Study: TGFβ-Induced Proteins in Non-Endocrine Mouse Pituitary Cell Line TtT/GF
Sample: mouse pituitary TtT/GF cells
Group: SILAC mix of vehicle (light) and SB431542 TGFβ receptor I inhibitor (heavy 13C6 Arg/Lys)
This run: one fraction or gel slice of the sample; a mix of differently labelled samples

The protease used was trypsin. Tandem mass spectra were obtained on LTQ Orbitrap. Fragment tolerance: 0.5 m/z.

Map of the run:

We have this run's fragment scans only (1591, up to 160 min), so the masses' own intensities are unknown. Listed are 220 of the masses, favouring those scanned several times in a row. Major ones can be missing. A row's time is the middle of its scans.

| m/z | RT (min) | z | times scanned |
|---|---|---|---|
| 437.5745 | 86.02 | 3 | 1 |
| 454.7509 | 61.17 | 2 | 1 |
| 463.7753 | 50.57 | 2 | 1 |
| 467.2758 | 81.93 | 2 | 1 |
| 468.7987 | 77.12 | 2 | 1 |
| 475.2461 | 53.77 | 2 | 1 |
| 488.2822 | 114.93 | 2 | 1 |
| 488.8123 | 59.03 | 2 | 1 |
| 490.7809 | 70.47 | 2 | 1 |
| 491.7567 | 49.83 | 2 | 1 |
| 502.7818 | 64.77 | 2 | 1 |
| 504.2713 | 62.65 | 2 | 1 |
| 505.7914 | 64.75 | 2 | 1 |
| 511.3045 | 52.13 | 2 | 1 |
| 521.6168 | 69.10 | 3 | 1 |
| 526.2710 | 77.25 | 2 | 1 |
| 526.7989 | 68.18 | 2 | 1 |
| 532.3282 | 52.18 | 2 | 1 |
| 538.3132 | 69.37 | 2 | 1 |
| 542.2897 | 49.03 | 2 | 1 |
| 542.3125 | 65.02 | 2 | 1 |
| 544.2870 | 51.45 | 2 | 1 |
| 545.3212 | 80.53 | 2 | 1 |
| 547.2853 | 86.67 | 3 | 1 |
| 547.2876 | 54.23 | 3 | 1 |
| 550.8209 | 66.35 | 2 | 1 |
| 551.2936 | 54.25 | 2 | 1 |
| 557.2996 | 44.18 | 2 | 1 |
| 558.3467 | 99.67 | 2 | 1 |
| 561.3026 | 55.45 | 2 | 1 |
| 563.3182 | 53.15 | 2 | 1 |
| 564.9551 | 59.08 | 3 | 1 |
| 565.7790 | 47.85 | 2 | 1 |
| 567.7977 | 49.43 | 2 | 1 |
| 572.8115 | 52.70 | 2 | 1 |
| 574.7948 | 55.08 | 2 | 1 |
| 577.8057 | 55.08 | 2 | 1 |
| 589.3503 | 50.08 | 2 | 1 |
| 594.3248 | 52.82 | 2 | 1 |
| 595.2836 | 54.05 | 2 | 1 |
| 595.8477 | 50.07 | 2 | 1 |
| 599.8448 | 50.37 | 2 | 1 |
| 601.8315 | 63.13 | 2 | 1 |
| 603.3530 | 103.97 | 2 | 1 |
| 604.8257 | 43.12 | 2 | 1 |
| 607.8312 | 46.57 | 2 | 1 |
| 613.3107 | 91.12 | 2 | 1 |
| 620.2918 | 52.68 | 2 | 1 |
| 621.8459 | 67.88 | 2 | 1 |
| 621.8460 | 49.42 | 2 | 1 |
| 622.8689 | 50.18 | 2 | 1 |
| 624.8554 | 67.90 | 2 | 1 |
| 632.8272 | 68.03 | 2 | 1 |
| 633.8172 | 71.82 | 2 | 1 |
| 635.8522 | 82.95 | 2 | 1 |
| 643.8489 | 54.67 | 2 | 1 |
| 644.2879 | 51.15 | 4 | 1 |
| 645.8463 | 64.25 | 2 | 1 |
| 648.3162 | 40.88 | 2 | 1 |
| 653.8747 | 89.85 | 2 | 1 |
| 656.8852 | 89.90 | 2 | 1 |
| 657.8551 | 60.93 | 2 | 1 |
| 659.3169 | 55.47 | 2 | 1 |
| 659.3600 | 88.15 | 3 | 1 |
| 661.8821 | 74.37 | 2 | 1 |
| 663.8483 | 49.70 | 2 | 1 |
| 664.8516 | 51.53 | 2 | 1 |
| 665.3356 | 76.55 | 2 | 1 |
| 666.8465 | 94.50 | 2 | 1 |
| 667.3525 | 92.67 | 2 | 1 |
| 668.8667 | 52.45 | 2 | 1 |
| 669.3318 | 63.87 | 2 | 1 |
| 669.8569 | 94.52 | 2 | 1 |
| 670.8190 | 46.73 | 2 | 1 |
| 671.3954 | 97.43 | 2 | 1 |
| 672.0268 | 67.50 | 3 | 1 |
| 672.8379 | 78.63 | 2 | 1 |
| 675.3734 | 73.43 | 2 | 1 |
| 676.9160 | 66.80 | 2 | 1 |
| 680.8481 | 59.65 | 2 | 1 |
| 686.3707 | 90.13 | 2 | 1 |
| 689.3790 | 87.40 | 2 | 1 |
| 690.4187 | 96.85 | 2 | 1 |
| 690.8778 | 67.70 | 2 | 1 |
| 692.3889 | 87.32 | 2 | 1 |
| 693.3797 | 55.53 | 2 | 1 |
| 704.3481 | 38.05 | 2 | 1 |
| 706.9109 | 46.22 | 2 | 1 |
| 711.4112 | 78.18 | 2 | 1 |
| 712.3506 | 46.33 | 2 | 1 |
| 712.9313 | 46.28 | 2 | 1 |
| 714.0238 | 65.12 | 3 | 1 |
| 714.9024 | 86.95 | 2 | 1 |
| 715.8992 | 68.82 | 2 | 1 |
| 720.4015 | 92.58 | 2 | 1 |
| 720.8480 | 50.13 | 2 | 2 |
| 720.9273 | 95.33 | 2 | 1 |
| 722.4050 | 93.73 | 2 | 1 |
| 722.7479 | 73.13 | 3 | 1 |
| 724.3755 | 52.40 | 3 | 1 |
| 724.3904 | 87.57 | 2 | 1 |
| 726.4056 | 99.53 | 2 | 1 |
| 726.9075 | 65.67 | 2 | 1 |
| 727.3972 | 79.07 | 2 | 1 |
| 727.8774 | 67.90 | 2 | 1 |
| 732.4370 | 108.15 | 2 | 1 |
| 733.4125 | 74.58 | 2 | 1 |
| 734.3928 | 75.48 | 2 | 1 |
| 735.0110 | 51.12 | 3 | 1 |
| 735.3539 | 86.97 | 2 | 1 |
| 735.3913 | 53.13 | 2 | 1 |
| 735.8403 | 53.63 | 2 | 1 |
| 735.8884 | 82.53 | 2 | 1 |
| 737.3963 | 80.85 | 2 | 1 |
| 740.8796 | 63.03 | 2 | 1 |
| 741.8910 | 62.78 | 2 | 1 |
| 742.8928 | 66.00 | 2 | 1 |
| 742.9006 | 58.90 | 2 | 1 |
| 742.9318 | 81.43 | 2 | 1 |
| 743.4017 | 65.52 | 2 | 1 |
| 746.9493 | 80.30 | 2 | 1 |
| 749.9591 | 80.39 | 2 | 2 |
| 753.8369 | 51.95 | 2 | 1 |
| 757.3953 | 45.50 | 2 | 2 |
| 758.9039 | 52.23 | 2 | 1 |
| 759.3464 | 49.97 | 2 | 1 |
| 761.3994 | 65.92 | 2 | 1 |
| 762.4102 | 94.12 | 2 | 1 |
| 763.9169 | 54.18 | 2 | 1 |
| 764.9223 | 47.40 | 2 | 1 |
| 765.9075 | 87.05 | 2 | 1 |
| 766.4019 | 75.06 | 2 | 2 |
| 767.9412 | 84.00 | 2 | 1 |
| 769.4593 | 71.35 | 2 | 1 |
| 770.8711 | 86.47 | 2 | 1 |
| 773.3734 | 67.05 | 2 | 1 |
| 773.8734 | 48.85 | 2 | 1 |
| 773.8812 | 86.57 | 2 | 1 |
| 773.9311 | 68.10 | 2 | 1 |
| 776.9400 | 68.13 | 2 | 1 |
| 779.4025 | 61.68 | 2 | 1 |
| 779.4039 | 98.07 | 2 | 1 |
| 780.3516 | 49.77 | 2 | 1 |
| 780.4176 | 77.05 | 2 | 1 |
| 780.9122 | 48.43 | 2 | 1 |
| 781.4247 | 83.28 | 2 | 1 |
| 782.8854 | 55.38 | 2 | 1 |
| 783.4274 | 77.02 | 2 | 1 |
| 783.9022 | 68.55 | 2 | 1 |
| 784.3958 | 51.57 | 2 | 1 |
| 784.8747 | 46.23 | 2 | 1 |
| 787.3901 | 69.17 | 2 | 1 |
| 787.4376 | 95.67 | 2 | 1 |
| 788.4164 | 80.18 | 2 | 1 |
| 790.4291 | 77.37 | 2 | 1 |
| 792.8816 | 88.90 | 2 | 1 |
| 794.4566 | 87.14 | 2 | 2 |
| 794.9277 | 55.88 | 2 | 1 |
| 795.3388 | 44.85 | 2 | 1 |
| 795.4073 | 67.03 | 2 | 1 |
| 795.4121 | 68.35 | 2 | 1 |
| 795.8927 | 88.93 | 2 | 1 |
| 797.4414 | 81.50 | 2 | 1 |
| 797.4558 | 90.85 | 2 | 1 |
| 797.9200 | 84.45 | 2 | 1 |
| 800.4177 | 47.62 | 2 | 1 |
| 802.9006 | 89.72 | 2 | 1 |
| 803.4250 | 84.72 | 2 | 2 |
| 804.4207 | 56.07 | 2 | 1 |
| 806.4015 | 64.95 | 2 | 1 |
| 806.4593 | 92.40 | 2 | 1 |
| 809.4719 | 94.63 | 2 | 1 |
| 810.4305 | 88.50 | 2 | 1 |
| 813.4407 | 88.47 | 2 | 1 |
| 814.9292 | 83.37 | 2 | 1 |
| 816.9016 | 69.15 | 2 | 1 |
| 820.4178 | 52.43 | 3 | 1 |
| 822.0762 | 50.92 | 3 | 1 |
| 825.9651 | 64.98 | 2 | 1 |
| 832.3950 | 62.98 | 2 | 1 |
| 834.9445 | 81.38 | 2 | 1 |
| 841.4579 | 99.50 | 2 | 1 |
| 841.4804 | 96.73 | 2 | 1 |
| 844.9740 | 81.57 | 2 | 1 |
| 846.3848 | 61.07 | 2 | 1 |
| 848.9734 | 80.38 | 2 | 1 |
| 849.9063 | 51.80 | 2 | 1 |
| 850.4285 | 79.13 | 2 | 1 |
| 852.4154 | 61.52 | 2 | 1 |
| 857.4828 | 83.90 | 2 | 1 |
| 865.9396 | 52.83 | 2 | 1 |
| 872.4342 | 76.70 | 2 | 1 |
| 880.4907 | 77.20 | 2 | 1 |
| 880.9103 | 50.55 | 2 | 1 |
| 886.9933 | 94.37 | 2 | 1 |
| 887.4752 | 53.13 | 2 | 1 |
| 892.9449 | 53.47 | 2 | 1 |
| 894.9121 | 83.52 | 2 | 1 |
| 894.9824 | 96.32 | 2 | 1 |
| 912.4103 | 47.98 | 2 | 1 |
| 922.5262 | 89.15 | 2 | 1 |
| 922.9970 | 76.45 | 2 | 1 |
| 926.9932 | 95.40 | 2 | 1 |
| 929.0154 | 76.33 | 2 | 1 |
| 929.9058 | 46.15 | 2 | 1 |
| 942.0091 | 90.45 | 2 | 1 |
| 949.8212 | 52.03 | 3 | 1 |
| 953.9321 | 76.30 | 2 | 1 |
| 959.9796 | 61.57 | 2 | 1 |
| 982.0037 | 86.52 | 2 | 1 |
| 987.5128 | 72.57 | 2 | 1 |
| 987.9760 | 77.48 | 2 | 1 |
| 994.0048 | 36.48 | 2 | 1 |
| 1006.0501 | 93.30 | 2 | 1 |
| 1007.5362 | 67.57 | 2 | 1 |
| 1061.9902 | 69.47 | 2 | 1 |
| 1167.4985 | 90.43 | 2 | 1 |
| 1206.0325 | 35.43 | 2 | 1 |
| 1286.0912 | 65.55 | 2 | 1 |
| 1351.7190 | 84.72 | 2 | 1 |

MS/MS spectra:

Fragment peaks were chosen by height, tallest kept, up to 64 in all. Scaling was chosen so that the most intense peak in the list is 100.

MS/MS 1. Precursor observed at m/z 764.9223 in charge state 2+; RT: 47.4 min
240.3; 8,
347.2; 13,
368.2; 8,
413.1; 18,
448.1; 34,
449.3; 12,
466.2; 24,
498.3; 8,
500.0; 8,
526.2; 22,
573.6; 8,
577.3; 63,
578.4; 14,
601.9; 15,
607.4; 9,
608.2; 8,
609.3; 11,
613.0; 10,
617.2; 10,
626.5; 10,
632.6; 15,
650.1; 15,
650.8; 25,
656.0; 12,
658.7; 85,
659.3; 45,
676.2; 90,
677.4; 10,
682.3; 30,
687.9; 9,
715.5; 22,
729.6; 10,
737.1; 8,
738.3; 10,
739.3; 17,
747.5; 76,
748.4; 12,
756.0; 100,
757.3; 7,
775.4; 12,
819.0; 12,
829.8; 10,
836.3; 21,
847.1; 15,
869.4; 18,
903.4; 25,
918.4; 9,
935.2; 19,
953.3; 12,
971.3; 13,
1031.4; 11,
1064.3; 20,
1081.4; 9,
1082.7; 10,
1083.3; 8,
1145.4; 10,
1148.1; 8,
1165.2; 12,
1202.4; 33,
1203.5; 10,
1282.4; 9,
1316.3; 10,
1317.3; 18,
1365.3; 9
Sequence: VLNGNQQVVETSLK
Est. probability: 0.99
Alternatives: none found
From: FMR1-interacting protein NUFIP2 (Nufip2, Q5F2E7)
Ion assignments: {"y(3)": 347.2, "y(4)": 448.1, "y(4) isotope": 449.3, "b(5)": 498.3, "y(10)++": 573.6, "y(5)": 577.3, "y(5) isotope": 578.4, "y(11)++": 601.9, "b(6)-H2O": 608.2, "b(6)-NH3": 609.3, "y(12)++": 658.7, "y(6)": 676.2, "y(6) isotope": 677.4, "y(13)++": 715.5, "b(7)-NH3": 737.1, "p-H2O++": 756.0, "y(7)": 775.4, "b(8)-NH3": 836.3, "y(8)": 903.4, "y(9)": 1031.4, "b(10)-NH3": 1064.3, "b(10)": 1081.4, "y(10)": 1145.4, "y(11)": 1202.4, "y(11) isotope": 1203.5}

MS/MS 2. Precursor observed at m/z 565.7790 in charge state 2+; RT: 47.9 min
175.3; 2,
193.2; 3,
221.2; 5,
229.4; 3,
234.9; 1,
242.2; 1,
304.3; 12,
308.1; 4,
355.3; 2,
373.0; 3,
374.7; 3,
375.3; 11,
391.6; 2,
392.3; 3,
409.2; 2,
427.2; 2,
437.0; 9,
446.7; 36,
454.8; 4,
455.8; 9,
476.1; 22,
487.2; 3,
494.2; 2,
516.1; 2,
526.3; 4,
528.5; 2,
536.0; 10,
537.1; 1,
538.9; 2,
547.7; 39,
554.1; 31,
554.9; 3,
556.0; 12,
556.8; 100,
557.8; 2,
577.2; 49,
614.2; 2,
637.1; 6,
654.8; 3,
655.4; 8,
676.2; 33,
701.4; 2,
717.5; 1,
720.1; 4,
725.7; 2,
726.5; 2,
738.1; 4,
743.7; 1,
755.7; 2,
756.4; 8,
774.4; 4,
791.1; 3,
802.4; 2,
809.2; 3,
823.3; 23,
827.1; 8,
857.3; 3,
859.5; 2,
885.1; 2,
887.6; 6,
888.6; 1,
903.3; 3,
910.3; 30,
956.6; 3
Sequence: GYSFVTTAER
Est. probability: 0.99
Alternatives: none found
From: Actin, alpha cardiac muscle 1 (Actc1, P68033) (or a close relative)
Ion assignments: {"a(2)": 193.2, "b(2)": 221.2, "y(2)": 304.3, "b(3)": 308.1, "y(3)": 375.3, "a(4)": 427.2, "b(4)-H2O": 437.0, "y(8)-H2O++": 446.7, "y(8)++": 455.8, "y(4)": 476.1, "a(5)": 526.3, "b(5)-H2O": 536.0, "b(5)-H2O isotope": 537.1, "b(5)": 554.1, "p-H2O++": 556.8, "y(5)": 577.2, "b(6)-H2O": 637.1, "b(6)": 655.4, "y(6)": 676.2, "b(7)": 756.4, "b(8)-H2O": 809.2, "y(7)": 823.3, "b(8)": 827.1, "y(8)": 910.3}

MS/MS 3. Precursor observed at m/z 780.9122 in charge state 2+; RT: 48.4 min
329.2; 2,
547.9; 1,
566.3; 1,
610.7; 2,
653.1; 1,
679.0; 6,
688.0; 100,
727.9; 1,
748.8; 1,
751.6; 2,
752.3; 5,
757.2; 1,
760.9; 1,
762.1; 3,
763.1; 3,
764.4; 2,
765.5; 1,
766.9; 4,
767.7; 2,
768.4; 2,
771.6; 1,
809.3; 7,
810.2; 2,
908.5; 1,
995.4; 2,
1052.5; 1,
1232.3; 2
Sequence: GEPGPAGSVGPVGAVGPR
Est. probability: 0.90
Alternatives: none found
From: Collagen alpha-2(I) chain (Col1a2, Q01149)
Ion assignments: {"y(16)-H2O++": 679.0, "y(16)++": 688.0}

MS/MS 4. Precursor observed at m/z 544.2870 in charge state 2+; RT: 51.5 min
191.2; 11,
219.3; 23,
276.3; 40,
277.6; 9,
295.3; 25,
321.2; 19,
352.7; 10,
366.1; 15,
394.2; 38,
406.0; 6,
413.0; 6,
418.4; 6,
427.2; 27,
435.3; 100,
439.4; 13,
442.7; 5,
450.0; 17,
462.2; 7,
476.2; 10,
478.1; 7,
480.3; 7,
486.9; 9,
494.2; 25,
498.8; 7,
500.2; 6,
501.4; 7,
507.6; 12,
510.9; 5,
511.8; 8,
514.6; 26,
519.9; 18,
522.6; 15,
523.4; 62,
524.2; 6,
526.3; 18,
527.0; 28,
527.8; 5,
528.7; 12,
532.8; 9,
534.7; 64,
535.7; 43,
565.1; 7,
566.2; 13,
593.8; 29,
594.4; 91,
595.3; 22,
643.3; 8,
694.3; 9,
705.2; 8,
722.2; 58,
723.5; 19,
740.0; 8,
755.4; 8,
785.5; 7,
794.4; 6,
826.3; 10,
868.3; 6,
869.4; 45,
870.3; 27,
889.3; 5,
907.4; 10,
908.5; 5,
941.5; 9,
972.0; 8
Sequence: FAFQAEVNR[Label:13C(6)]
Est. probability: 0.99
Alternatives: none found
From: Endoplasmin (Hsp90b1, P08113)
Ion assignments: {"a(2)": 191.2, "b(2)": 219.3, "y(2)": 295.3, "b(3)": 366.1, "y(3)": 394.2, "y(7)++": 435.3, "b(4)-H2O": 476.2, "b(4)": 494.2, "y(4)": 523.4, "b(5)": 565.1, "y(5)": 594.4, "y(5) isotope": 595.3, "b(6)": 694.3, "y(6)": 722.2, "y(7)": 869.4, "y(7) isotope": 870.3, "b(8)-H2O": 889.3, "b(8)": 907.4, "b(8) isotope": 908.5}

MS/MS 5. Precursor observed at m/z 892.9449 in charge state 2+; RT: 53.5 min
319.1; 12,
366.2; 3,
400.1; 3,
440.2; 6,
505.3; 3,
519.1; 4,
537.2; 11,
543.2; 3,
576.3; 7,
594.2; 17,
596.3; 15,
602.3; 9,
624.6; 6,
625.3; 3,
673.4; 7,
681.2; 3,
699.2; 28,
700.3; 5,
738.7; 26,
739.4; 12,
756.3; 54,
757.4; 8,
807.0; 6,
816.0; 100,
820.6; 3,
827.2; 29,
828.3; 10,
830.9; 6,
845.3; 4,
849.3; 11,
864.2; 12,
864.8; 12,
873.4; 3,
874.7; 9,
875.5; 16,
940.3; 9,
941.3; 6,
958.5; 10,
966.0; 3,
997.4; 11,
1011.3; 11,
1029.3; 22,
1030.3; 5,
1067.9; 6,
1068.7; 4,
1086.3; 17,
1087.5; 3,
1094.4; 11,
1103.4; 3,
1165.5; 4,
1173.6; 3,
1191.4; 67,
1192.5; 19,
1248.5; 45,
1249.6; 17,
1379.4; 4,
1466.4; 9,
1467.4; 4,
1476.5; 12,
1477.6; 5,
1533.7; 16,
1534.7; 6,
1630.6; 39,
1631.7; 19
Sequence: GPPGPMGPPGLAGPPGESGR
Est. probability: 0.99
Alternatives: none found
From: Collagen alpha-1(I) chain (Col1a1, P11087)
Ion assignments: {"y(3)": 319.1, "y(5)": 505.3, "b(6)-H2O": 519.1, "b(6)": 537.2, "b(7)-H2O": 576.3, "b(7)": 594.2, "y(13)++": 596.3, "y(6)": 602.3, "y(14)++": 624.6, "y(7)": 699.2, "y(7) isotope": 700.3, "y(16)++": 738.7, "y(8)": 756.3, "y(8) isotope": 757.4, "y(18)-H2O++": 807.0, "y(18)++": 816.0, "y(9)": 827.2, "y(9) isotope": 828.3, "b(10)": 845.3, "y(19)++": 864.2, "y(10) or b(11)-H2O": 940.3, "b(11)": 958.5, "y(11)": 997.4, "b(12)-H2O": 1011.3, "b(12)": 1029.3, "b(12) isotope": 1030.3, "b(13)": 1086.3, "b(13) isotope": 1087.5, "y(12)": 1094.4, "b(14)-H2O": 1165.5, "y(13)-H2O": 1173.6, "y(13)": 1191.4, "y(13) isotope": 1192.5, "y(14)": 1248.5, "y(14) isotope": 1249.6, "y(15)": 1379.4, "b(17)": 1466.4, "b(17) isotope": 1467.4, "y(16)": 1476.5, "y(16) isotope": 1477.6, "y(17)": 1533.7, "y(17) isotope": 1534.7, "y(18)": 1630.6, "y(18) isotope": 1631.7}

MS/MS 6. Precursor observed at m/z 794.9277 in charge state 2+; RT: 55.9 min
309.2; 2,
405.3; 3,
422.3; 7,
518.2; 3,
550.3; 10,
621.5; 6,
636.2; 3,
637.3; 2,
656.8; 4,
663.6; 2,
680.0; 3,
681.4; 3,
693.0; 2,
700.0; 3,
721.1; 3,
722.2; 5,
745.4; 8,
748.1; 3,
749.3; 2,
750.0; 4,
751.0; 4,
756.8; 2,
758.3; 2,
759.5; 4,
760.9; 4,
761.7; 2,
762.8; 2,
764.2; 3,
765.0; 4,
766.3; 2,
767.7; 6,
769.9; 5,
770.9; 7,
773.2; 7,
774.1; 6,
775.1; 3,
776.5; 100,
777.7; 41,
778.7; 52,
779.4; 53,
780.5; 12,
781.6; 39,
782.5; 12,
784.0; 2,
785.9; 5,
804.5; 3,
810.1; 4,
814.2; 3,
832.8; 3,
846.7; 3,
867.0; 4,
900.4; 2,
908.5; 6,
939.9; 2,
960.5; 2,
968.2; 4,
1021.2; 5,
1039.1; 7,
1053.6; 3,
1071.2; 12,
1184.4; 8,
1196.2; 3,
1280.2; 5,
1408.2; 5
Sequence: IYQIYEGTAQIQR[Label:13C(6)]
Est. probability: 0.99
Alternatives: none found
From: Medium-chain specific acyl-CoA dehydrogenase, mitochondrial (Acadm, P45952)
Ion assignments: {"b(4)": 518.2, "y(4)": 550.3, "y(6)": 722.2, "y(7)": 779.4, "y(7) isotope": 780.5, "b(6)": 810.1, "b(8)": 968.2, "b(9)-H2O": 1021.2, "y(9)": 1071.2, "y(10)": 1184.4}

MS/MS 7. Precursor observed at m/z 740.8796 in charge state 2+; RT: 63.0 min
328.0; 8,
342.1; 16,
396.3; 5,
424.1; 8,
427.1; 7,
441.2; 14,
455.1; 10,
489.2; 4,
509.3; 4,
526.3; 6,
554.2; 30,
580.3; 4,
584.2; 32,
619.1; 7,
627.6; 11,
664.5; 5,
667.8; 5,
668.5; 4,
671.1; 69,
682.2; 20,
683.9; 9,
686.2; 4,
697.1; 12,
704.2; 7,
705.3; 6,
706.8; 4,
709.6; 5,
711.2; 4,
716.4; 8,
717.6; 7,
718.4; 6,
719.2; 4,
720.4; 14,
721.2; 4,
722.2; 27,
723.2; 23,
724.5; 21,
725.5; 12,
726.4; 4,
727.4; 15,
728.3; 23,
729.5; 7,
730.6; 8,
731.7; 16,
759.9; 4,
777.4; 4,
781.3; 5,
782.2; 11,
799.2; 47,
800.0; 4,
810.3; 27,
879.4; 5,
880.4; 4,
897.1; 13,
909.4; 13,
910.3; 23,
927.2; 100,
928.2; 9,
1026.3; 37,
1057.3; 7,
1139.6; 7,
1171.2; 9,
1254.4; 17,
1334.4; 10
Sequence: LLDLVQQSC[Carbamidomethyl]NYK
Est. probability: 0.99
Alternatives: none found
From: NHP2-like protein 1 (Snu13, Q9D0T1)
Ion assignments: {"b(3)": 342.1, "y(3)": 424.1, "a(4)": 427.1, "b(4)": 455.1, "a(5)": 526.3, "b(5)": 554.2, "y(4)": 584.2, "y(10)++": 627.6, "y(5)": 671.1, "b(6)": 682.2, "p-H2O++": 731.7, "y(6)-NH3 or a(7)": 782.2, "y(6)": 799.2, "y(6) isotope": 800.0, "b(7)": 810.3, "b(8)-H2O": 879.4, "y(7)-NH3": 910.3, "y(7)": 927.2, "y(7) isotope": 928.2, "y(8)": 1026.3, "b(9)": 1057.3, "y(9)": 1139.6, "y(10)": 1254.4, "b(11)": 1334.4}

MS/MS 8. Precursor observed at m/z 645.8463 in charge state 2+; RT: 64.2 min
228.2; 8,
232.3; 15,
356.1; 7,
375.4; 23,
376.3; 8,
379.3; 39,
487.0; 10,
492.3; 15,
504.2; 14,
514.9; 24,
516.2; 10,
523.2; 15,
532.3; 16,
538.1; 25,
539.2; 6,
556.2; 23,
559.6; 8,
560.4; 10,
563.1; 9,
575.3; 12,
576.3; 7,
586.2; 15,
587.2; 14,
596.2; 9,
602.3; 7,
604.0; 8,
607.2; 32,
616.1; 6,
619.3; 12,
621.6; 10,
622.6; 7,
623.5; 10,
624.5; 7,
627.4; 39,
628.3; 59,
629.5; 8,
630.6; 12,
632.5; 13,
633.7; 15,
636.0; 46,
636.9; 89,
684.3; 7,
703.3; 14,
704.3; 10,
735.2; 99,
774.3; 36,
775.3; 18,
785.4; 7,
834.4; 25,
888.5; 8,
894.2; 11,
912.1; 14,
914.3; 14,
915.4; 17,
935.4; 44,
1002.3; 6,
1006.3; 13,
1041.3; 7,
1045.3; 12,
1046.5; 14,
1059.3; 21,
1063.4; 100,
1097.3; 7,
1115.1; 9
Sequence: VQQTVQDLFGR
Est. probability: 0.99
Alternatives: none found
From: Stress-70 protein, mitochondrial (Hspa9, P38647)
Ion assignments: {"b(2)": 228.2, "y(2)": 232.3, "b(3)": 356.1, "y(3)": 379.3, "y(4)": 492.3, "y(9)++": 532.3, "b(5)-H2O": 538.1, "b(5)": 556.2, "y(10)++": 596.2, "y(5)": 607.2, "p-H2O++": 636.9, "b(6)": 684.3, "y(6)": 735.2, "y(7)": 834.4, "y(8)": 935.4, "b(9)-H2O": 1041.3, "y(9)-NH3": 1046.5, "b(9)": 1059.3, "y(9)": 1063.4}

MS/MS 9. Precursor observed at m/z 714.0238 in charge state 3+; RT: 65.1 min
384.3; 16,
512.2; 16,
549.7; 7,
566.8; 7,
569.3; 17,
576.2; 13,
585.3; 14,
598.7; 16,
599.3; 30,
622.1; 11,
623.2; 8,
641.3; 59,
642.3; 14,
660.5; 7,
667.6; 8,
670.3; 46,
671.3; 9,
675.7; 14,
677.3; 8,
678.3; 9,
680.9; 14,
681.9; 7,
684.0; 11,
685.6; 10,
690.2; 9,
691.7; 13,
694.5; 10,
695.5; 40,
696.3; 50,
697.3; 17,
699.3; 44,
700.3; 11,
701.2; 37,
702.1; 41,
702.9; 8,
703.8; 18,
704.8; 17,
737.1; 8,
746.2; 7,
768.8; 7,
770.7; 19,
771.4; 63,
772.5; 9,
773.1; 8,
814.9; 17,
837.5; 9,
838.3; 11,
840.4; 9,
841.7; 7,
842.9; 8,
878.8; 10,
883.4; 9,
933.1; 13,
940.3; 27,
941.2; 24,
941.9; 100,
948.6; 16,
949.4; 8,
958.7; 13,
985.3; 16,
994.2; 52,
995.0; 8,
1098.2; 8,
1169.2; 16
Sequence: ASVPTIQDQASAMQLSQC[Carbamidomethyl]AK[Label:13C(6)]
Est. probability: 0.99
Alternatives: none found
From: Talin-1 (Tln1, P26039)
Ion assignments: {"y(3)": 384.3, "y(4)": 512.2, "b(11)++": 549.7, "b(6)": 569.3, "b(12)-H2O++": 576.2, "b(12)++": 585.3, "y(5)": 599.3, "b(15)++": 771.4, "b(16)++": 814.9, "y(7)": 840.4, "y(15)++": 842.9, "b(17)++": 878.8, "b(9)": 940.3, "y(17)++": 941.9, "b(19)++": 994.2}

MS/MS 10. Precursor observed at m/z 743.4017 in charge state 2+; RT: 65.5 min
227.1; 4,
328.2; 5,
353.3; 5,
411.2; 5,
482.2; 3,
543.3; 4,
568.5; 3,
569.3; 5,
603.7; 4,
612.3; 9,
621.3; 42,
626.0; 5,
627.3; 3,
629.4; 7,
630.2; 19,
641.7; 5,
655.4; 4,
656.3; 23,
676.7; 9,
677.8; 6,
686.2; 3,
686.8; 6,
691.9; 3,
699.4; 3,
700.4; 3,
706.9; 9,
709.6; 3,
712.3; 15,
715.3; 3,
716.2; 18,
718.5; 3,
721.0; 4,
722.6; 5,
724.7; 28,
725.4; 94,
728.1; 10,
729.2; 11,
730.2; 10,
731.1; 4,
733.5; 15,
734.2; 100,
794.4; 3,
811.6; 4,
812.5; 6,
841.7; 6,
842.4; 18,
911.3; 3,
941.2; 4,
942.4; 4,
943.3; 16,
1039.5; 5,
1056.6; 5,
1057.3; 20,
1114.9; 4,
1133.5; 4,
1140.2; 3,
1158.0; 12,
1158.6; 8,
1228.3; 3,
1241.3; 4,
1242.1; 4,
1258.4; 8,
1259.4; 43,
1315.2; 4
Sequence: ILTTNTWSSELSK[Label:13C(6)]
Est. probability: 0.99
Alternatives: none found
From: UDP-glucose 6-dehydrogenase (Ugdh, O70475)
Ion assignments: {"b(2)": 227.1, "b(3)": 328.2, "y(3)": 353.3, "b(4)-H2O": 411.2, "y(4)": 482.2, "b(5)": 543.3, "y(5)": 569.3, "y(11)-H2O++": 621.3, "b(6)-NH3": 627.3, "y(11)++": 630.2, "y(6)": 656.3, "y(12)++": 686.8, "p-H2O++": 734.2, "y(7)": 842.4, "y(8)": 943.3, "y(9)-H2O": 1039.5, "y(9)": 1057.3, "b(10)": 1133.5, "y(10)": 1158.6, "y(11)": 1259.4}

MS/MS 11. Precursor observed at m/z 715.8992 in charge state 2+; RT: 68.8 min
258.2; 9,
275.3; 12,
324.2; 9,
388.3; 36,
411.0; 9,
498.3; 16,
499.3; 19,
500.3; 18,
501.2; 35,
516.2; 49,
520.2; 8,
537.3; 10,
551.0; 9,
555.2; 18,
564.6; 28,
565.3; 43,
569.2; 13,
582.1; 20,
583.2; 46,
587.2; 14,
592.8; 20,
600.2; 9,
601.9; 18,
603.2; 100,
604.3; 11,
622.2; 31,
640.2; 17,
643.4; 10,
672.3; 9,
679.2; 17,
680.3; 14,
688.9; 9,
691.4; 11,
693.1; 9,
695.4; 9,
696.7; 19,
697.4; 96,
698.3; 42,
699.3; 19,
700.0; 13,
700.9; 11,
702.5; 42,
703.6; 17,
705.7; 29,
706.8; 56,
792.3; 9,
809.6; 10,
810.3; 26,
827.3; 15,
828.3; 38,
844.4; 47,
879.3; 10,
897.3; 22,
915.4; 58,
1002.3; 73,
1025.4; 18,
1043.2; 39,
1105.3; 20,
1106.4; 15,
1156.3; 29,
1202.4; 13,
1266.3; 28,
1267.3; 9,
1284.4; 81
Sequence: IDSLSAQLSQLQK
Est. probability: 0.99
Alternatives: none found
From: Prelamin-A/C (Lmna, P48678)
Ion assignments: {"y(2)": 275.3, "y(3)": 388.3, "b(4)-H2O": 411.0, "b(5)-H2O or y(4)-H2O": 498.3, "y(4) or b(5)": 516.2, "b(6)-H2O": 569.2, "b(6)": 587.2, "y(11)++": 601.9, "y(5)": 603.2, "y(5) isotope": 604.3, "p-H2O++": 706.8, "b(8)-H2O": 810.3, "y(7)-NH3": 827.3, "b(8)": 828.3, "y(7)": 844.4, "b(9)-H2O or y(8)-H2O": 897.3, "y(8) or b(9)": 915.4, "y(9)": 1002.3, "b(10)-H2O": 1025.4, "b(10)": 1043.2, "b(11)": 1156.3, "y(11)": 1202.4, "b(12)": 1284.4}

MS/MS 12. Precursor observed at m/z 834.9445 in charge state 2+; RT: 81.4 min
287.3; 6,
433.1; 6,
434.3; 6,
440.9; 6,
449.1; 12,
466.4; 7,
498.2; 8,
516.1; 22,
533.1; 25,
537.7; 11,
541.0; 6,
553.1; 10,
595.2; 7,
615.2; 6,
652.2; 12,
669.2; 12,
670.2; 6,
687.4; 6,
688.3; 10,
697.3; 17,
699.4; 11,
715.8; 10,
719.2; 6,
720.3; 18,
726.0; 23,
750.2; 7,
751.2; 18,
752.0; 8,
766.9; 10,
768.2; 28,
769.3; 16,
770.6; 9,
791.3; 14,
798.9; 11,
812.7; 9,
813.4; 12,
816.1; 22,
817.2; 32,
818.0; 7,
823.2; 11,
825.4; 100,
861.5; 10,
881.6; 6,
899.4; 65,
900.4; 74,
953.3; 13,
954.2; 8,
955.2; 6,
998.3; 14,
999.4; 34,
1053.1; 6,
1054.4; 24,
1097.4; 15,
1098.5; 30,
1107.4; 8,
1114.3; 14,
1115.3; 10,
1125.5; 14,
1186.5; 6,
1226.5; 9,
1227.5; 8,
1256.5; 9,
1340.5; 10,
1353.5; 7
Sequence: LALDMATNAAC[Carbamidomethyl]ASLLK[Label:13C(6)]
Est. probability: 0.99
Alternatives: none found
From: Osteoclast-stimulating factor 1 (Ostf1, Q62422)
Ion assignments: {"y(4)-NH3": 449.1, "a(5)": 516.1, "b(6)": 615.2, "a(7)": 688.3, "y(6)": 697.3, "y(7)-H2O": 750.2, "y(7)-NH3": 751.2, "y(7)": 768.2, "y(7) isotope": 769.3, "y(9)": 953.3, "y(10)": 1054.4, "y(11)-H2O": 1107.4, "b(11)-H2O": 1114.3, "b(11)-H2O isotope": 1115.3, "y(11)": 1125.5, "b(12)-NH3": 1186.5, "y(12)": 1256.5, "y(13)-H2O": 1353.5}

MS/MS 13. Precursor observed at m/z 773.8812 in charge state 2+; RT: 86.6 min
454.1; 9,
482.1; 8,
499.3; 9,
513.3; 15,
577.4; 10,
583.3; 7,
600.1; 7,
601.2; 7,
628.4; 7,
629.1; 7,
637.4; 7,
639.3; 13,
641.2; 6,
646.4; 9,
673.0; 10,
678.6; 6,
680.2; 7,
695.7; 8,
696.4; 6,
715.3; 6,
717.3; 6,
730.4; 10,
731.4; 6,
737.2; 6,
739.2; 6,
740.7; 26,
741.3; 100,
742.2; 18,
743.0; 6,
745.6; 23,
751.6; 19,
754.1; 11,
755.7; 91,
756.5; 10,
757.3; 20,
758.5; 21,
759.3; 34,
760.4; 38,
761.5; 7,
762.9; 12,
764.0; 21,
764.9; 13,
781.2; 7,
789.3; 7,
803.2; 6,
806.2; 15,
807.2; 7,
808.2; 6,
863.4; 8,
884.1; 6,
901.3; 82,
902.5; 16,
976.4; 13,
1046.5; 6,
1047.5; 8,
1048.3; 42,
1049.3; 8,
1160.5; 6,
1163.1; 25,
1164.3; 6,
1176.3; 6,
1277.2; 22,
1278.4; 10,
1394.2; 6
Sequence: VGINDFC[Carbamidomethyl]PMGFGVK[Label:13C(6)]
Est. probability: 0.99
Alternatives: none found
From: Biglycan (Bgn, P28653)
Ion assignments: {"b(5)-NH3": 482.1, "b(5)": 499.3, "y(5)": 513.3, "b(6)-NH3": 629.1, "y(11)++": 639.3, "b(6)": 646.4, "y(12)++": 695.7, "y(7)": 741.3, "y(7) isotope": 742.2, "b(7)-NH3": 789.3, "b(7)": 806.2, "b(7) isotope": 807.2, "y(8)-NH3": 884.1, "y(8)": 901.3, "y(8) isotope": 902.5, "y(9)": 1048.3, "y(9) isotope": 1049.3}

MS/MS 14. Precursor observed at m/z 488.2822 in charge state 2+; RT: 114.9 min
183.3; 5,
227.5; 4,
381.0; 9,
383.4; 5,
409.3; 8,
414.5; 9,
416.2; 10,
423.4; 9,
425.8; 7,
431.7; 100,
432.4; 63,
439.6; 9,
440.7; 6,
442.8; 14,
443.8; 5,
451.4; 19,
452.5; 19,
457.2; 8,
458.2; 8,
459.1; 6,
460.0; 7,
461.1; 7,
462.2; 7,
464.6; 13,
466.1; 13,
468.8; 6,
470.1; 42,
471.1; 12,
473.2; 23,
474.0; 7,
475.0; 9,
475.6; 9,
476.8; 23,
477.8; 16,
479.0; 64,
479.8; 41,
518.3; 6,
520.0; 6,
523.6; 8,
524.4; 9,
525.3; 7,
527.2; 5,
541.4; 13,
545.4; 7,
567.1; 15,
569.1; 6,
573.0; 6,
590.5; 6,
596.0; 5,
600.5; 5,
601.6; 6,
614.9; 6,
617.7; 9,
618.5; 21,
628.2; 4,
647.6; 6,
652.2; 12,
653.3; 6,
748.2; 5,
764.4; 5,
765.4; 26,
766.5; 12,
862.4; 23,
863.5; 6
Sequence: ASSEGLSK[Label:13C(6)]GK[Label:13C(6)]
Est. probability: 0.50
Alternatives: something else (0.50)
From: Leucine zipper protein 1 (Luzp1, Q8R4U7), if the peptide is right
Ion assignments: {"y(4)-NH3 or b(5)-H2O": 414.5, "y(4)": 431.7, "b(5)": 432.4, "p-H2O++": 479.0, "b(6)": 545.4, "y(6)": 601.6}

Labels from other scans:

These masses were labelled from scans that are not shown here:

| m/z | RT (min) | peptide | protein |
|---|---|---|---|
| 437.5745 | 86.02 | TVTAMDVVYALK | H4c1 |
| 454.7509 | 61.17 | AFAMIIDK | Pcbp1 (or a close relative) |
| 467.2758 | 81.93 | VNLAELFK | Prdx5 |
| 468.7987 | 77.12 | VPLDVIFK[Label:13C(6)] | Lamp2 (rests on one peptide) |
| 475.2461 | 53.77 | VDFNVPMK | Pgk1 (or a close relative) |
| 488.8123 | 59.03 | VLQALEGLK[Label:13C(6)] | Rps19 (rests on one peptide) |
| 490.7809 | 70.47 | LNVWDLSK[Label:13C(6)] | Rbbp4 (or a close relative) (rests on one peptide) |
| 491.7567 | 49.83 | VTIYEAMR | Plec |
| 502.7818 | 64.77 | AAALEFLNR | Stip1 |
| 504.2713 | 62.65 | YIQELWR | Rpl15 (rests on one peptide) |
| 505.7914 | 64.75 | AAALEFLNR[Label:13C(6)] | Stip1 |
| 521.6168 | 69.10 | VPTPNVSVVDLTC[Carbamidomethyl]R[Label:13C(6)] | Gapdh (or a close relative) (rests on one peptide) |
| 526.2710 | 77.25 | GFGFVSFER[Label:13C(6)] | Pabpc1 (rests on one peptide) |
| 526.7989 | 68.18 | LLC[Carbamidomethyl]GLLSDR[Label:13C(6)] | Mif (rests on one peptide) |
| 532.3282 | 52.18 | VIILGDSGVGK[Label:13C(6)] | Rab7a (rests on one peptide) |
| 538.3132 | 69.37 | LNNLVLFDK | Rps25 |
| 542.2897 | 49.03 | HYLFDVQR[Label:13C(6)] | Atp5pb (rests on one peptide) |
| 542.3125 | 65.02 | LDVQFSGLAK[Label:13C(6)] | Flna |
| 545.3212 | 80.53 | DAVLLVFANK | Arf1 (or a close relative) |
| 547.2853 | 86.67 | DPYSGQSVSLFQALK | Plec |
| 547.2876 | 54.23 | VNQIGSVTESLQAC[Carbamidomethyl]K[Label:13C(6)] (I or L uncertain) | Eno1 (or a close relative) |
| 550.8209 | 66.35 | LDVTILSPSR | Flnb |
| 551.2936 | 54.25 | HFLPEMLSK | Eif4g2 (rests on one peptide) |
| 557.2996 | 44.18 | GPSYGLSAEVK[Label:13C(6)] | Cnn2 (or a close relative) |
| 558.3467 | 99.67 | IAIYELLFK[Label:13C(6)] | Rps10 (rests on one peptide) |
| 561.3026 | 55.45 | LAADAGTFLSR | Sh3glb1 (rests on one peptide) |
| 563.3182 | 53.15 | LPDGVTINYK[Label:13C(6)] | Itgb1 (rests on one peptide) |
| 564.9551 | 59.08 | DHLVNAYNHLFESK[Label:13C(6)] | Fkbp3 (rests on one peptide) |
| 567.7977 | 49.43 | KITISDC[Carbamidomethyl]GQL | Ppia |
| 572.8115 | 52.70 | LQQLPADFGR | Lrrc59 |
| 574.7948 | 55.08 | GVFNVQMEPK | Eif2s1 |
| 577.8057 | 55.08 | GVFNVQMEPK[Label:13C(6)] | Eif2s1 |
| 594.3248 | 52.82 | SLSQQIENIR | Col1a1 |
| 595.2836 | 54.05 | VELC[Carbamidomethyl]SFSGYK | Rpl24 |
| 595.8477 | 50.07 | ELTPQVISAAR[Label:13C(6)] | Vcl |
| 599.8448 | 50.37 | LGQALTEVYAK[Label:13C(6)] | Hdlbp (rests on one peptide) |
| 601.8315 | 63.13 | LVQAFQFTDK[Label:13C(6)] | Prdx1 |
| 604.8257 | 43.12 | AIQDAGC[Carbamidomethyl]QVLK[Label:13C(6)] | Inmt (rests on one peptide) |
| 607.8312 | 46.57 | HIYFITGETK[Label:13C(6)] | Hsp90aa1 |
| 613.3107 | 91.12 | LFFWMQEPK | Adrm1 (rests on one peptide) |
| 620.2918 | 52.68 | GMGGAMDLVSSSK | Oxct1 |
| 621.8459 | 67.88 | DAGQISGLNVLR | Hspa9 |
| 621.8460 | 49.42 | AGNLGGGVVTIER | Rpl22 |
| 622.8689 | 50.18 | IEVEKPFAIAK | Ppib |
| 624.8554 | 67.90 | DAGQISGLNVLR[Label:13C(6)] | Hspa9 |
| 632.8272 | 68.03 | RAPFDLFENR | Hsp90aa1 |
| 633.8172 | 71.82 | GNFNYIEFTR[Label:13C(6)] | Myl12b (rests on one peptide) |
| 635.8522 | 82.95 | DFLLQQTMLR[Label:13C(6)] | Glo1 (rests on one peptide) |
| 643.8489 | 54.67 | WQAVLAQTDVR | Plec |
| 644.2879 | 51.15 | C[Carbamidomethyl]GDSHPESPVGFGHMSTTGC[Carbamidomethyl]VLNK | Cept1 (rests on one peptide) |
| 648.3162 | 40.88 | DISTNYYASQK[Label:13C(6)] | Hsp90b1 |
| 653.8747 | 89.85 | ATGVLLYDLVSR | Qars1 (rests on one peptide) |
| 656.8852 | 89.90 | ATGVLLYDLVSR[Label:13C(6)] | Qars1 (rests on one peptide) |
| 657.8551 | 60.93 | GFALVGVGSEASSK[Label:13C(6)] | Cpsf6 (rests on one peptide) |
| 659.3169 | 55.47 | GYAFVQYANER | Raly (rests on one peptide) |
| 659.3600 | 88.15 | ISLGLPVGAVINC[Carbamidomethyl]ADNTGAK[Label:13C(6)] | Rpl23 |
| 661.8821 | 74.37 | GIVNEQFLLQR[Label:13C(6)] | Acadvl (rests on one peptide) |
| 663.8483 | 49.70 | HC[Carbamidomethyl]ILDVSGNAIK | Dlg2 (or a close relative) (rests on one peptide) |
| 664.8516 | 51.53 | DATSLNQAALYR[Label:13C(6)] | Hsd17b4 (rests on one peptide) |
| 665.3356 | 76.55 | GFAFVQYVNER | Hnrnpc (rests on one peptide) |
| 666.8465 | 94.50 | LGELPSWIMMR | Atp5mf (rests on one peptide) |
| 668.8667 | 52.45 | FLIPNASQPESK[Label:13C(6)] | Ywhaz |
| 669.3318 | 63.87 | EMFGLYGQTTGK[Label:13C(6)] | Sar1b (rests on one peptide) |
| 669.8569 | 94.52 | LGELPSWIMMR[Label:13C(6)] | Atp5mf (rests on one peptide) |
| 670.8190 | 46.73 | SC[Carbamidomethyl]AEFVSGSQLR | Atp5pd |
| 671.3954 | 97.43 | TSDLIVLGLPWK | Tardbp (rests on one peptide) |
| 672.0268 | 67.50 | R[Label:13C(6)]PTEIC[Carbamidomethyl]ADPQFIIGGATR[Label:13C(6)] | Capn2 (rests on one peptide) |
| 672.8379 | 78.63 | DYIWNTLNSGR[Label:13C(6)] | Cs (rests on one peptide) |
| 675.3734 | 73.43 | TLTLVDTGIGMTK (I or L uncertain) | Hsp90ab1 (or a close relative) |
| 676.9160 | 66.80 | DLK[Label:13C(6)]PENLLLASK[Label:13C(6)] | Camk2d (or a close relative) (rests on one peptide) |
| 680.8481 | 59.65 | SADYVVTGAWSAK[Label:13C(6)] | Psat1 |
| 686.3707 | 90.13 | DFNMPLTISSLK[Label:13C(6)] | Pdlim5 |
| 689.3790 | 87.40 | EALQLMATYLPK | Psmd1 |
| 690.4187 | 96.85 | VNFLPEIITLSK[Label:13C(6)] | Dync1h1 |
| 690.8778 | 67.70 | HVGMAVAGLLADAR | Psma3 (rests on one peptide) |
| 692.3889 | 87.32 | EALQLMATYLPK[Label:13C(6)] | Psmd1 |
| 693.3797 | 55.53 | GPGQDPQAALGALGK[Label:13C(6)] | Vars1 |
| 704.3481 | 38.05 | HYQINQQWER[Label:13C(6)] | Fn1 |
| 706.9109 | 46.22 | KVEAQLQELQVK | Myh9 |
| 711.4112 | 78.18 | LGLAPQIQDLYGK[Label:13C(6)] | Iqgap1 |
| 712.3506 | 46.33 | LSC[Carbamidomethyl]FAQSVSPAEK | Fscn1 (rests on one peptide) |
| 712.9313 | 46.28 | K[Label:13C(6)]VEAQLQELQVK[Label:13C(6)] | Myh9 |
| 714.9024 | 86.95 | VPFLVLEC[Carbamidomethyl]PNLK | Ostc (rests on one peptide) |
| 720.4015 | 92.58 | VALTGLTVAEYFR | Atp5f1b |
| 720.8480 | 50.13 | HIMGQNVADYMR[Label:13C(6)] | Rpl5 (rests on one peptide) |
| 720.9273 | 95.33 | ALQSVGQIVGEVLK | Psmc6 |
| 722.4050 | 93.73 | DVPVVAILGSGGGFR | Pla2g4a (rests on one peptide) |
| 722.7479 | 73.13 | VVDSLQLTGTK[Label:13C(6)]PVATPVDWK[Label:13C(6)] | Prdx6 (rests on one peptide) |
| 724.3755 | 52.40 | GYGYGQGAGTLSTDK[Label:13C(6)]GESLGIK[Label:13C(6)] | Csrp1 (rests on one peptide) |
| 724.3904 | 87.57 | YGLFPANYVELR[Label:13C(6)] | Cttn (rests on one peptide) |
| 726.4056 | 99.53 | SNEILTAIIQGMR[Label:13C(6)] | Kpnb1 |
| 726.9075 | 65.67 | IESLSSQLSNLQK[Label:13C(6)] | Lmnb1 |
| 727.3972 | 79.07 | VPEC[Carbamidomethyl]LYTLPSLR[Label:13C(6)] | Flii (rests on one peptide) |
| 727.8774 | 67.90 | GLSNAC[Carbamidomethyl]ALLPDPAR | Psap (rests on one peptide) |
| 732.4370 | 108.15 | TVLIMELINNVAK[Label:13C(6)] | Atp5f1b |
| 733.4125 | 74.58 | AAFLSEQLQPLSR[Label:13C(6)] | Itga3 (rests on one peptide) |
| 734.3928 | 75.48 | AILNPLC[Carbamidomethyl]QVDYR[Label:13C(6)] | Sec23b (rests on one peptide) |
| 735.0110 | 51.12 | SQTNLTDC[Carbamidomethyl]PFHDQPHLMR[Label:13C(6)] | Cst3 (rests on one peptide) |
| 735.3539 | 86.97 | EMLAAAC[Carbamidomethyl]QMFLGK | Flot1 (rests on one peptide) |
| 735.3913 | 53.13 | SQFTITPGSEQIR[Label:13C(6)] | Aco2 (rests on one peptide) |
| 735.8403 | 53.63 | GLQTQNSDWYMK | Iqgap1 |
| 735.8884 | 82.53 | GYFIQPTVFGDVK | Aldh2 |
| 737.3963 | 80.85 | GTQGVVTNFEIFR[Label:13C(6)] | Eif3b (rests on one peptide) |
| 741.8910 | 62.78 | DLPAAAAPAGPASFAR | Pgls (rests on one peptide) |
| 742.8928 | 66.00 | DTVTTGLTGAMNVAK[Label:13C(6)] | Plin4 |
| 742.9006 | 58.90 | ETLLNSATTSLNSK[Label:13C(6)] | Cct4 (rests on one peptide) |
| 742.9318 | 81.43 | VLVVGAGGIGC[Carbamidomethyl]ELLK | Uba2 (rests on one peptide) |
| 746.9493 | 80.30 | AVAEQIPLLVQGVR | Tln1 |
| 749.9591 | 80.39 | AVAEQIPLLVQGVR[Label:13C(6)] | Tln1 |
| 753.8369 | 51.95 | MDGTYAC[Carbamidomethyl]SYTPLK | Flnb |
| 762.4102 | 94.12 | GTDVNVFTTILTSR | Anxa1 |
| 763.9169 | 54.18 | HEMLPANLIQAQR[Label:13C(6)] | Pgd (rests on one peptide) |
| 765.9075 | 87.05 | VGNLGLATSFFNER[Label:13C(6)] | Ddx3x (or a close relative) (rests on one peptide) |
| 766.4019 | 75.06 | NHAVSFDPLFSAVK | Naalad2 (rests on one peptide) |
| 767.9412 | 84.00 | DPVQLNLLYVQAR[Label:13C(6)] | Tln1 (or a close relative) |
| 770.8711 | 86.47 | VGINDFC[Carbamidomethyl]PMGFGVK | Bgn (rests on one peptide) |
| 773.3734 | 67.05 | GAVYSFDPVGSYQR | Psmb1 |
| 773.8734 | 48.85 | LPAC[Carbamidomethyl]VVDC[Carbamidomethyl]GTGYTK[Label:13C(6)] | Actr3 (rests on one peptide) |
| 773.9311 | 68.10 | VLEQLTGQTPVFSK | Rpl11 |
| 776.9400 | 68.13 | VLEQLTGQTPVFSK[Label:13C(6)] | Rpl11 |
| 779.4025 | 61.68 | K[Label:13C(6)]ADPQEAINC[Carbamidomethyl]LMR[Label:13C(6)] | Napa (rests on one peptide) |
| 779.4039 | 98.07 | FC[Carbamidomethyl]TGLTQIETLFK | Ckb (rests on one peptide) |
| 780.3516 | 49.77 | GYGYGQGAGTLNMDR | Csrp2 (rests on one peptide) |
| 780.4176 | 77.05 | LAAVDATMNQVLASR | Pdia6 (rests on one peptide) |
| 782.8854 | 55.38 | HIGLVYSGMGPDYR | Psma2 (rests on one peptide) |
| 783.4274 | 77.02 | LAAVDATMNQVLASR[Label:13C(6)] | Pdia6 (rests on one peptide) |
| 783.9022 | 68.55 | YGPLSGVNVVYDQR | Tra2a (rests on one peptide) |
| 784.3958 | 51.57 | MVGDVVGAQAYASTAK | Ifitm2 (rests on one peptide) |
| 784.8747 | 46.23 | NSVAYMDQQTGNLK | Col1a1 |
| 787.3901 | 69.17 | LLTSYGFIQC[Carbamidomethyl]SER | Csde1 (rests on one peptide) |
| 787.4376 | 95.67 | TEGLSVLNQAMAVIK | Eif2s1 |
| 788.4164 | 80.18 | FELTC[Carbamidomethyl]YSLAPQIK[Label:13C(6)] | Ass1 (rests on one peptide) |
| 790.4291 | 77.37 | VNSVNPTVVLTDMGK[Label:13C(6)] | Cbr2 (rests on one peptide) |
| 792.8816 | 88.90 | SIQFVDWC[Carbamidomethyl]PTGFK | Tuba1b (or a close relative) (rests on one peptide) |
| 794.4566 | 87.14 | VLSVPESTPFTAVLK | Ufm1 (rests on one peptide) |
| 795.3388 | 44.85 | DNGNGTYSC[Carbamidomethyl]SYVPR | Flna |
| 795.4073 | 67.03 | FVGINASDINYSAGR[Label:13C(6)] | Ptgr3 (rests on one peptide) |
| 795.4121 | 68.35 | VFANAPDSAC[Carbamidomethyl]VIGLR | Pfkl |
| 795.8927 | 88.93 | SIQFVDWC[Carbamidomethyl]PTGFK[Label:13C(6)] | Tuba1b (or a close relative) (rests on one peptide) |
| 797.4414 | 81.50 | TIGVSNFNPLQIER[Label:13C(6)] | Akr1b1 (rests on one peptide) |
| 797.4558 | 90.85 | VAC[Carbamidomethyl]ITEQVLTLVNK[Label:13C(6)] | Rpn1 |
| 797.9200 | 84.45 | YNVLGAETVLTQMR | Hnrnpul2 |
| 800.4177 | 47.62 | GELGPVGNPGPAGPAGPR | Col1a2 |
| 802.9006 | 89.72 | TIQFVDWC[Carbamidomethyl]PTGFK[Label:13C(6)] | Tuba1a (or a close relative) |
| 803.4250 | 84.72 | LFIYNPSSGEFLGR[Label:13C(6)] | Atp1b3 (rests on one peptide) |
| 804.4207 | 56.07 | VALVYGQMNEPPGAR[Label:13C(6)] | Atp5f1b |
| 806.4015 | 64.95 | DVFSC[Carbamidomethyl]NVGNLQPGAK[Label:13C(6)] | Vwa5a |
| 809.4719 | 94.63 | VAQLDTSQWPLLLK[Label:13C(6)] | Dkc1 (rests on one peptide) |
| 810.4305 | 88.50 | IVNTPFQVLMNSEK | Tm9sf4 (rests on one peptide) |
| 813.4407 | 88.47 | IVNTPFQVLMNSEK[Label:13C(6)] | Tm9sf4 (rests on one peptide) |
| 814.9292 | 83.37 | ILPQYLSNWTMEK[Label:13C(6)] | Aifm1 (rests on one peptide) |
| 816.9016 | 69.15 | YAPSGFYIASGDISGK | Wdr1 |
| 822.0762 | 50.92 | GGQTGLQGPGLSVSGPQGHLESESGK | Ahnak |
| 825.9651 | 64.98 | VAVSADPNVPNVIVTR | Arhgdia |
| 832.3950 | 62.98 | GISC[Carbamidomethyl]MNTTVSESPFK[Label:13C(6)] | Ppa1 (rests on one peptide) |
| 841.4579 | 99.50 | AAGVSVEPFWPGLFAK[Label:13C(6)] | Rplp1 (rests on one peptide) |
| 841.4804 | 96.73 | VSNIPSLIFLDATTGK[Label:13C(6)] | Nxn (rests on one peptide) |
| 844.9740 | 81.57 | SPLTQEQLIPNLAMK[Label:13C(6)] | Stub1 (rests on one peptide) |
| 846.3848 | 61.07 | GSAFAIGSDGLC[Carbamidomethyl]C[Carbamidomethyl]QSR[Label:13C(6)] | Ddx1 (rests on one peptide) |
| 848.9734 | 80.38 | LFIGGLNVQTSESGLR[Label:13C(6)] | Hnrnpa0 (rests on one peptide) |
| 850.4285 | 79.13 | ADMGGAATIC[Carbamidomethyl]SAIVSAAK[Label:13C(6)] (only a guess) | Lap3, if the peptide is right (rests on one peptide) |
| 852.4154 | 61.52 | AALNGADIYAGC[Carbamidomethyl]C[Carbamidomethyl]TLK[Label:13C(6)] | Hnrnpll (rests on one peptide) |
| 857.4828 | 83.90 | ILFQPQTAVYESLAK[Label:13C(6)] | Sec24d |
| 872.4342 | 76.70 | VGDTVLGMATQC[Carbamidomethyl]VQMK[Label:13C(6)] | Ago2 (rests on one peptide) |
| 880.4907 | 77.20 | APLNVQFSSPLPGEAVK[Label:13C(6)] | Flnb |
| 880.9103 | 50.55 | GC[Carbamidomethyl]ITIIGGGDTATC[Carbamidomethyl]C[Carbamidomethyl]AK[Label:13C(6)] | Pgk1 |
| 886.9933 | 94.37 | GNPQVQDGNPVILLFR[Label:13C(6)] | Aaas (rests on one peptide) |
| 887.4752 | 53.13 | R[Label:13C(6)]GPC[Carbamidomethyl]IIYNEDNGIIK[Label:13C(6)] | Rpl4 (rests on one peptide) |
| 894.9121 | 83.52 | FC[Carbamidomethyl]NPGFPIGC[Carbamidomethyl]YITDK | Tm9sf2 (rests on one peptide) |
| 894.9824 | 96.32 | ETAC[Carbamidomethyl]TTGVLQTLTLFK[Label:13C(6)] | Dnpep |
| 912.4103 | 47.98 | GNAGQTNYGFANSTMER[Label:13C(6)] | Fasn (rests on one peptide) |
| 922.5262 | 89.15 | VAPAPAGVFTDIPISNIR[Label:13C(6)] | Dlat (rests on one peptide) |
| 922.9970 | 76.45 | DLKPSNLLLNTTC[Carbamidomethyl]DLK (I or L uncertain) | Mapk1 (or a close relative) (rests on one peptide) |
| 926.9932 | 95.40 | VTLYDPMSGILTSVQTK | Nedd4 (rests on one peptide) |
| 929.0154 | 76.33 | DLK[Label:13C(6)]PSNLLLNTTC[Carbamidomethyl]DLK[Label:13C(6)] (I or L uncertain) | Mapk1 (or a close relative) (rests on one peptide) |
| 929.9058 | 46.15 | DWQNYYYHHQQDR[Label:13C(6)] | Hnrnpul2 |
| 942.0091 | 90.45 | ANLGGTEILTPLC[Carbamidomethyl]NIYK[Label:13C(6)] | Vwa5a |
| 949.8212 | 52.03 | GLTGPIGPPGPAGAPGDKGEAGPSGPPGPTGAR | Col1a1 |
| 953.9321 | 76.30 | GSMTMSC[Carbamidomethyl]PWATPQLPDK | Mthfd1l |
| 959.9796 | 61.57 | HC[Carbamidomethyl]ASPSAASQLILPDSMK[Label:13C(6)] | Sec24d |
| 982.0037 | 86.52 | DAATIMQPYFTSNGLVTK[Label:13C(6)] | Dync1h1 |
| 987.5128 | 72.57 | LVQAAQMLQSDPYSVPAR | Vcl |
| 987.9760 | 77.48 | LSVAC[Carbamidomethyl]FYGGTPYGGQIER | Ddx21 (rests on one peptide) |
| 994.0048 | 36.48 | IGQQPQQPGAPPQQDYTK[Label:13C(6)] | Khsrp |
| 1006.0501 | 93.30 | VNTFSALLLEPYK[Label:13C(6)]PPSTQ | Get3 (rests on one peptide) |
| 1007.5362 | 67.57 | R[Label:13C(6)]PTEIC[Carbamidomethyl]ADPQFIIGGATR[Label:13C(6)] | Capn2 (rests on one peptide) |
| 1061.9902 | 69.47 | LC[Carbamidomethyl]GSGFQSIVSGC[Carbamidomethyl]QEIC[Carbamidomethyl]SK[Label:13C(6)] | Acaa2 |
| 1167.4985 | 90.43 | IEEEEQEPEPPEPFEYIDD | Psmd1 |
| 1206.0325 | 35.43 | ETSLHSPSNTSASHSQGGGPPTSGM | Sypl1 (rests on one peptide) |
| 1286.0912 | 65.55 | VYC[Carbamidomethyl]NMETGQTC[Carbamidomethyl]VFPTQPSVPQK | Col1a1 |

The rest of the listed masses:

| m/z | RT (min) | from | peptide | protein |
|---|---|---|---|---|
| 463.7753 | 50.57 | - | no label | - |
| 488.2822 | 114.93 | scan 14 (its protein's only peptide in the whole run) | ASSEGLSK[Label:13C(6)]GK[Label:13C(6)] (uncertain) | Luzp1, if the peptide is right (rests on one peptide) |
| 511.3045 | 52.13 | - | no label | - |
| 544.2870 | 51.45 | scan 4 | FAFQAEVNR[Label:13C(6)] | Hsp90b1 |
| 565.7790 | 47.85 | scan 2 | GYSFVTTAER | Actc1 (or a close relative) |
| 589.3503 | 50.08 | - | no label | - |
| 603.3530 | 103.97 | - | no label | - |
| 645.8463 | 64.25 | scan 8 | VQQTVQDLFGR | Hspa9 |
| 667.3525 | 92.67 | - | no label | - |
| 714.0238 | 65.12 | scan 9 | ASVPTIQDQASAMQLSQC[Carbamidomethyl]AK[Label:13C(6)] | Tln1 |
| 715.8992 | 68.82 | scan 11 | IDSLSAQLSQLQK | Lmna |
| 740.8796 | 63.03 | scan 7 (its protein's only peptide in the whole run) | LLDLVQQSC[Carbamidomethyl]NYK | Snu13 (rests on one peptide) |
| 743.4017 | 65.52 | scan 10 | ILTTNTWSSELSK[Label:13C(6)] | Ugdh |
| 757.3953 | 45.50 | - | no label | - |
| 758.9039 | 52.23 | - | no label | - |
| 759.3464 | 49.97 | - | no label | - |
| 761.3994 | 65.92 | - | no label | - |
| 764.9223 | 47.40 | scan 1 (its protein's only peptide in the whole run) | VLNGNQQVVETSLK | Nufip2 (rests on one peptide) |
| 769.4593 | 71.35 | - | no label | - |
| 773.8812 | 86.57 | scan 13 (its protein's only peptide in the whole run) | VGINDFC[Carbamidomethyl]PMGFGVK[Label:13C(6)] | Bgn (rests on one peptide) |
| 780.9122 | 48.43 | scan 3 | GEPGPAGSVGPVGAVGPR | Col1a2 |
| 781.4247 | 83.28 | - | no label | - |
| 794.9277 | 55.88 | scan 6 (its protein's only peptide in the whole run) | IYQIYEGTAQIQR[Label:13C(6)] | Acadm (rests on one peptide) |
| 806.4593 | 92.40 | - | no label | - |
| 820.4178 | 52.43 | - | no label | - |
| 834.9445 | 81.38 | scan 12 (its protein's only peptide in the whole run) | LALDMATNAAC[Carbamidomethyl]ASLLK[Label:13C(6)] | Ostf1 (rests on one peptide) |
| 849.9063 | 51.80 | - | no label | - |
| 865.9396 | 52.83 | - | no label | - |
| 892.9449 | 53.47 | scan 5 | GPPGPMGPPGLAGPPGESGR | Col1a1 |
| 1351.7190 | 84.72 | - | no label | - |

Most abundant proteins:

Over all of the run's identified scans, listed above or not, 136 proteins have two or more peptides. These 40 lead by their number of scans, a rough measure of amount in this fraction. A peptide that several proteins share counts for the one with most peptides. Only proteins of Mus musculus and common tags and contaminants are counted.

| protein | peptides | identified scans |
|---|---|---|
| Histone H4 (H4c1, P62806) | 2 | 87 |
| Actin, cytoplasmic 2 (Actg1, P63260) (or a close relative) | 4 | 57 |
| Heat shock protein HSP 90-beta (Hsp90ab1, P11499) | 6 | 37 |
| Alpha-enolase (Eno1, P17182) | 2 | 25 |
| Plectin (Plec, Q9QXS1) | 14 | 22 |
| Filamin-B (Flnb, Q80X90) | 11 | 19 |
| Tubulin alpha-1A chain (Tuba1a, P68369) (or a close relative) | 5 | 19 |
| Filamin-A (Flna, Q8BTM8) | 10 | 17 |
| Fibronectin (Fn1, P11276) | 11 | 16 |
| Collagen alpha-1(I) chain (Col1a1, P11087) | 9 | 13 |
| Collagen alpha-2(I) chain (Col1a2, Q01149) | 8 | 13 |
| Talin-1 (Tln1, P26039) | 6 | 13 |
| ATP synthase F(1) complex catalytic subunit beta, mitochondrial (Atp5f1b, P56480) | 5 | 13 |
| Vinculin (Vcl, Q64727) | 8 | 12 |
| Peptidyl-prolyl cis-trans isomerase A (Ppia, P17742) | 2 | 12 |
| Heat shock cognate 71 kDa protein (Hspa8, P63017) | 4 | 8 |
| Spectrin alpha chain, non-erythrocytic 1 (Sptan1, P16546) | 5 | 7 |
| Phosphoglycerate kinase 1 (Pgk1, P09411) | 4 | 7 |
| Far upstream element-binding protein 2 (Khsrp, Q3U0V1) | 4 | 7 |
| AHNAK nucleoprotein (Ahnak, E9Q616) | 4 | 7 |
| Tubulin beta-4B chain (Tubb4b, P68372) | 3 | 7 |
| Keratin, type II cytoskeletal 1 (KRT1, P04264, Homo sapiens), a common contaminant | 3 | 7 |
| 14-3-3 protein zeta/delta (Ywhaz, P63101) | 2 | 7 |
| Prolow-density lipoprotein receptor-related protein 1 (Lrp1, Q91ZX7) | 4 | 6 |
| Filamin-C (Flnc, Q8VHX6) | 4 | 6 |
| Small ribosomal subunit protein eS25 (Rps25, P62852) | 3 | 6 |
| Eukaryotic translation initiation factor 2 subunit 1 (Eif2s1, Q6ZWX6) | 3 | 6 |
| Succinyl-CoA:3-ketoacid coenzyme A transferase 1, mitochondrial (Oxct1, Q9D0K2) | 3 | 6 |
| Unconventional myosin-Ic (Myo1c, Q9WTI7) | 3 | 6 |
| Large ribosomal subunit protein eL8 (Rpl7a, P12970) | 2 | 6 |
| Large ribosomal subunit protein uL14 (Rpl23, P62830) | 2 | 6 |
| L-lactate dehydrogenase A chain (Ldha, P06151) | 4 | 5 |
| Poly(rC)-binding protein 1 (Pcbp1, P60335) | 3 | 5 |
| Cytoplasmic dynein 1 heavy chain 1 (Dync1h1, Q9JHU4) | 3 | 5 |
| Heterogeneous nuclear ribonucleoprotein U-like protein 2 (Hnrnpul2, Q00PI9) | 3 | 5 |
| Stress-70 protein, mitochondrial (Hspa9, P38647) | 3 | 5 |
| 3-ketoacyl-CoA thiolase, mitochondrial (Acaa2, Q8BWT1) | 3 | 5 |
| Xanthine dehydrogenase/oxidase (Xdh, Q00519) | 3 | 5 |
| Myosin-9 (Myh9, Q8VDD5) | 3 | 5 |
| Spectrin beta chain, non-erythrocytic 1 (Sptbn1, Q62261) | 2 | 5 |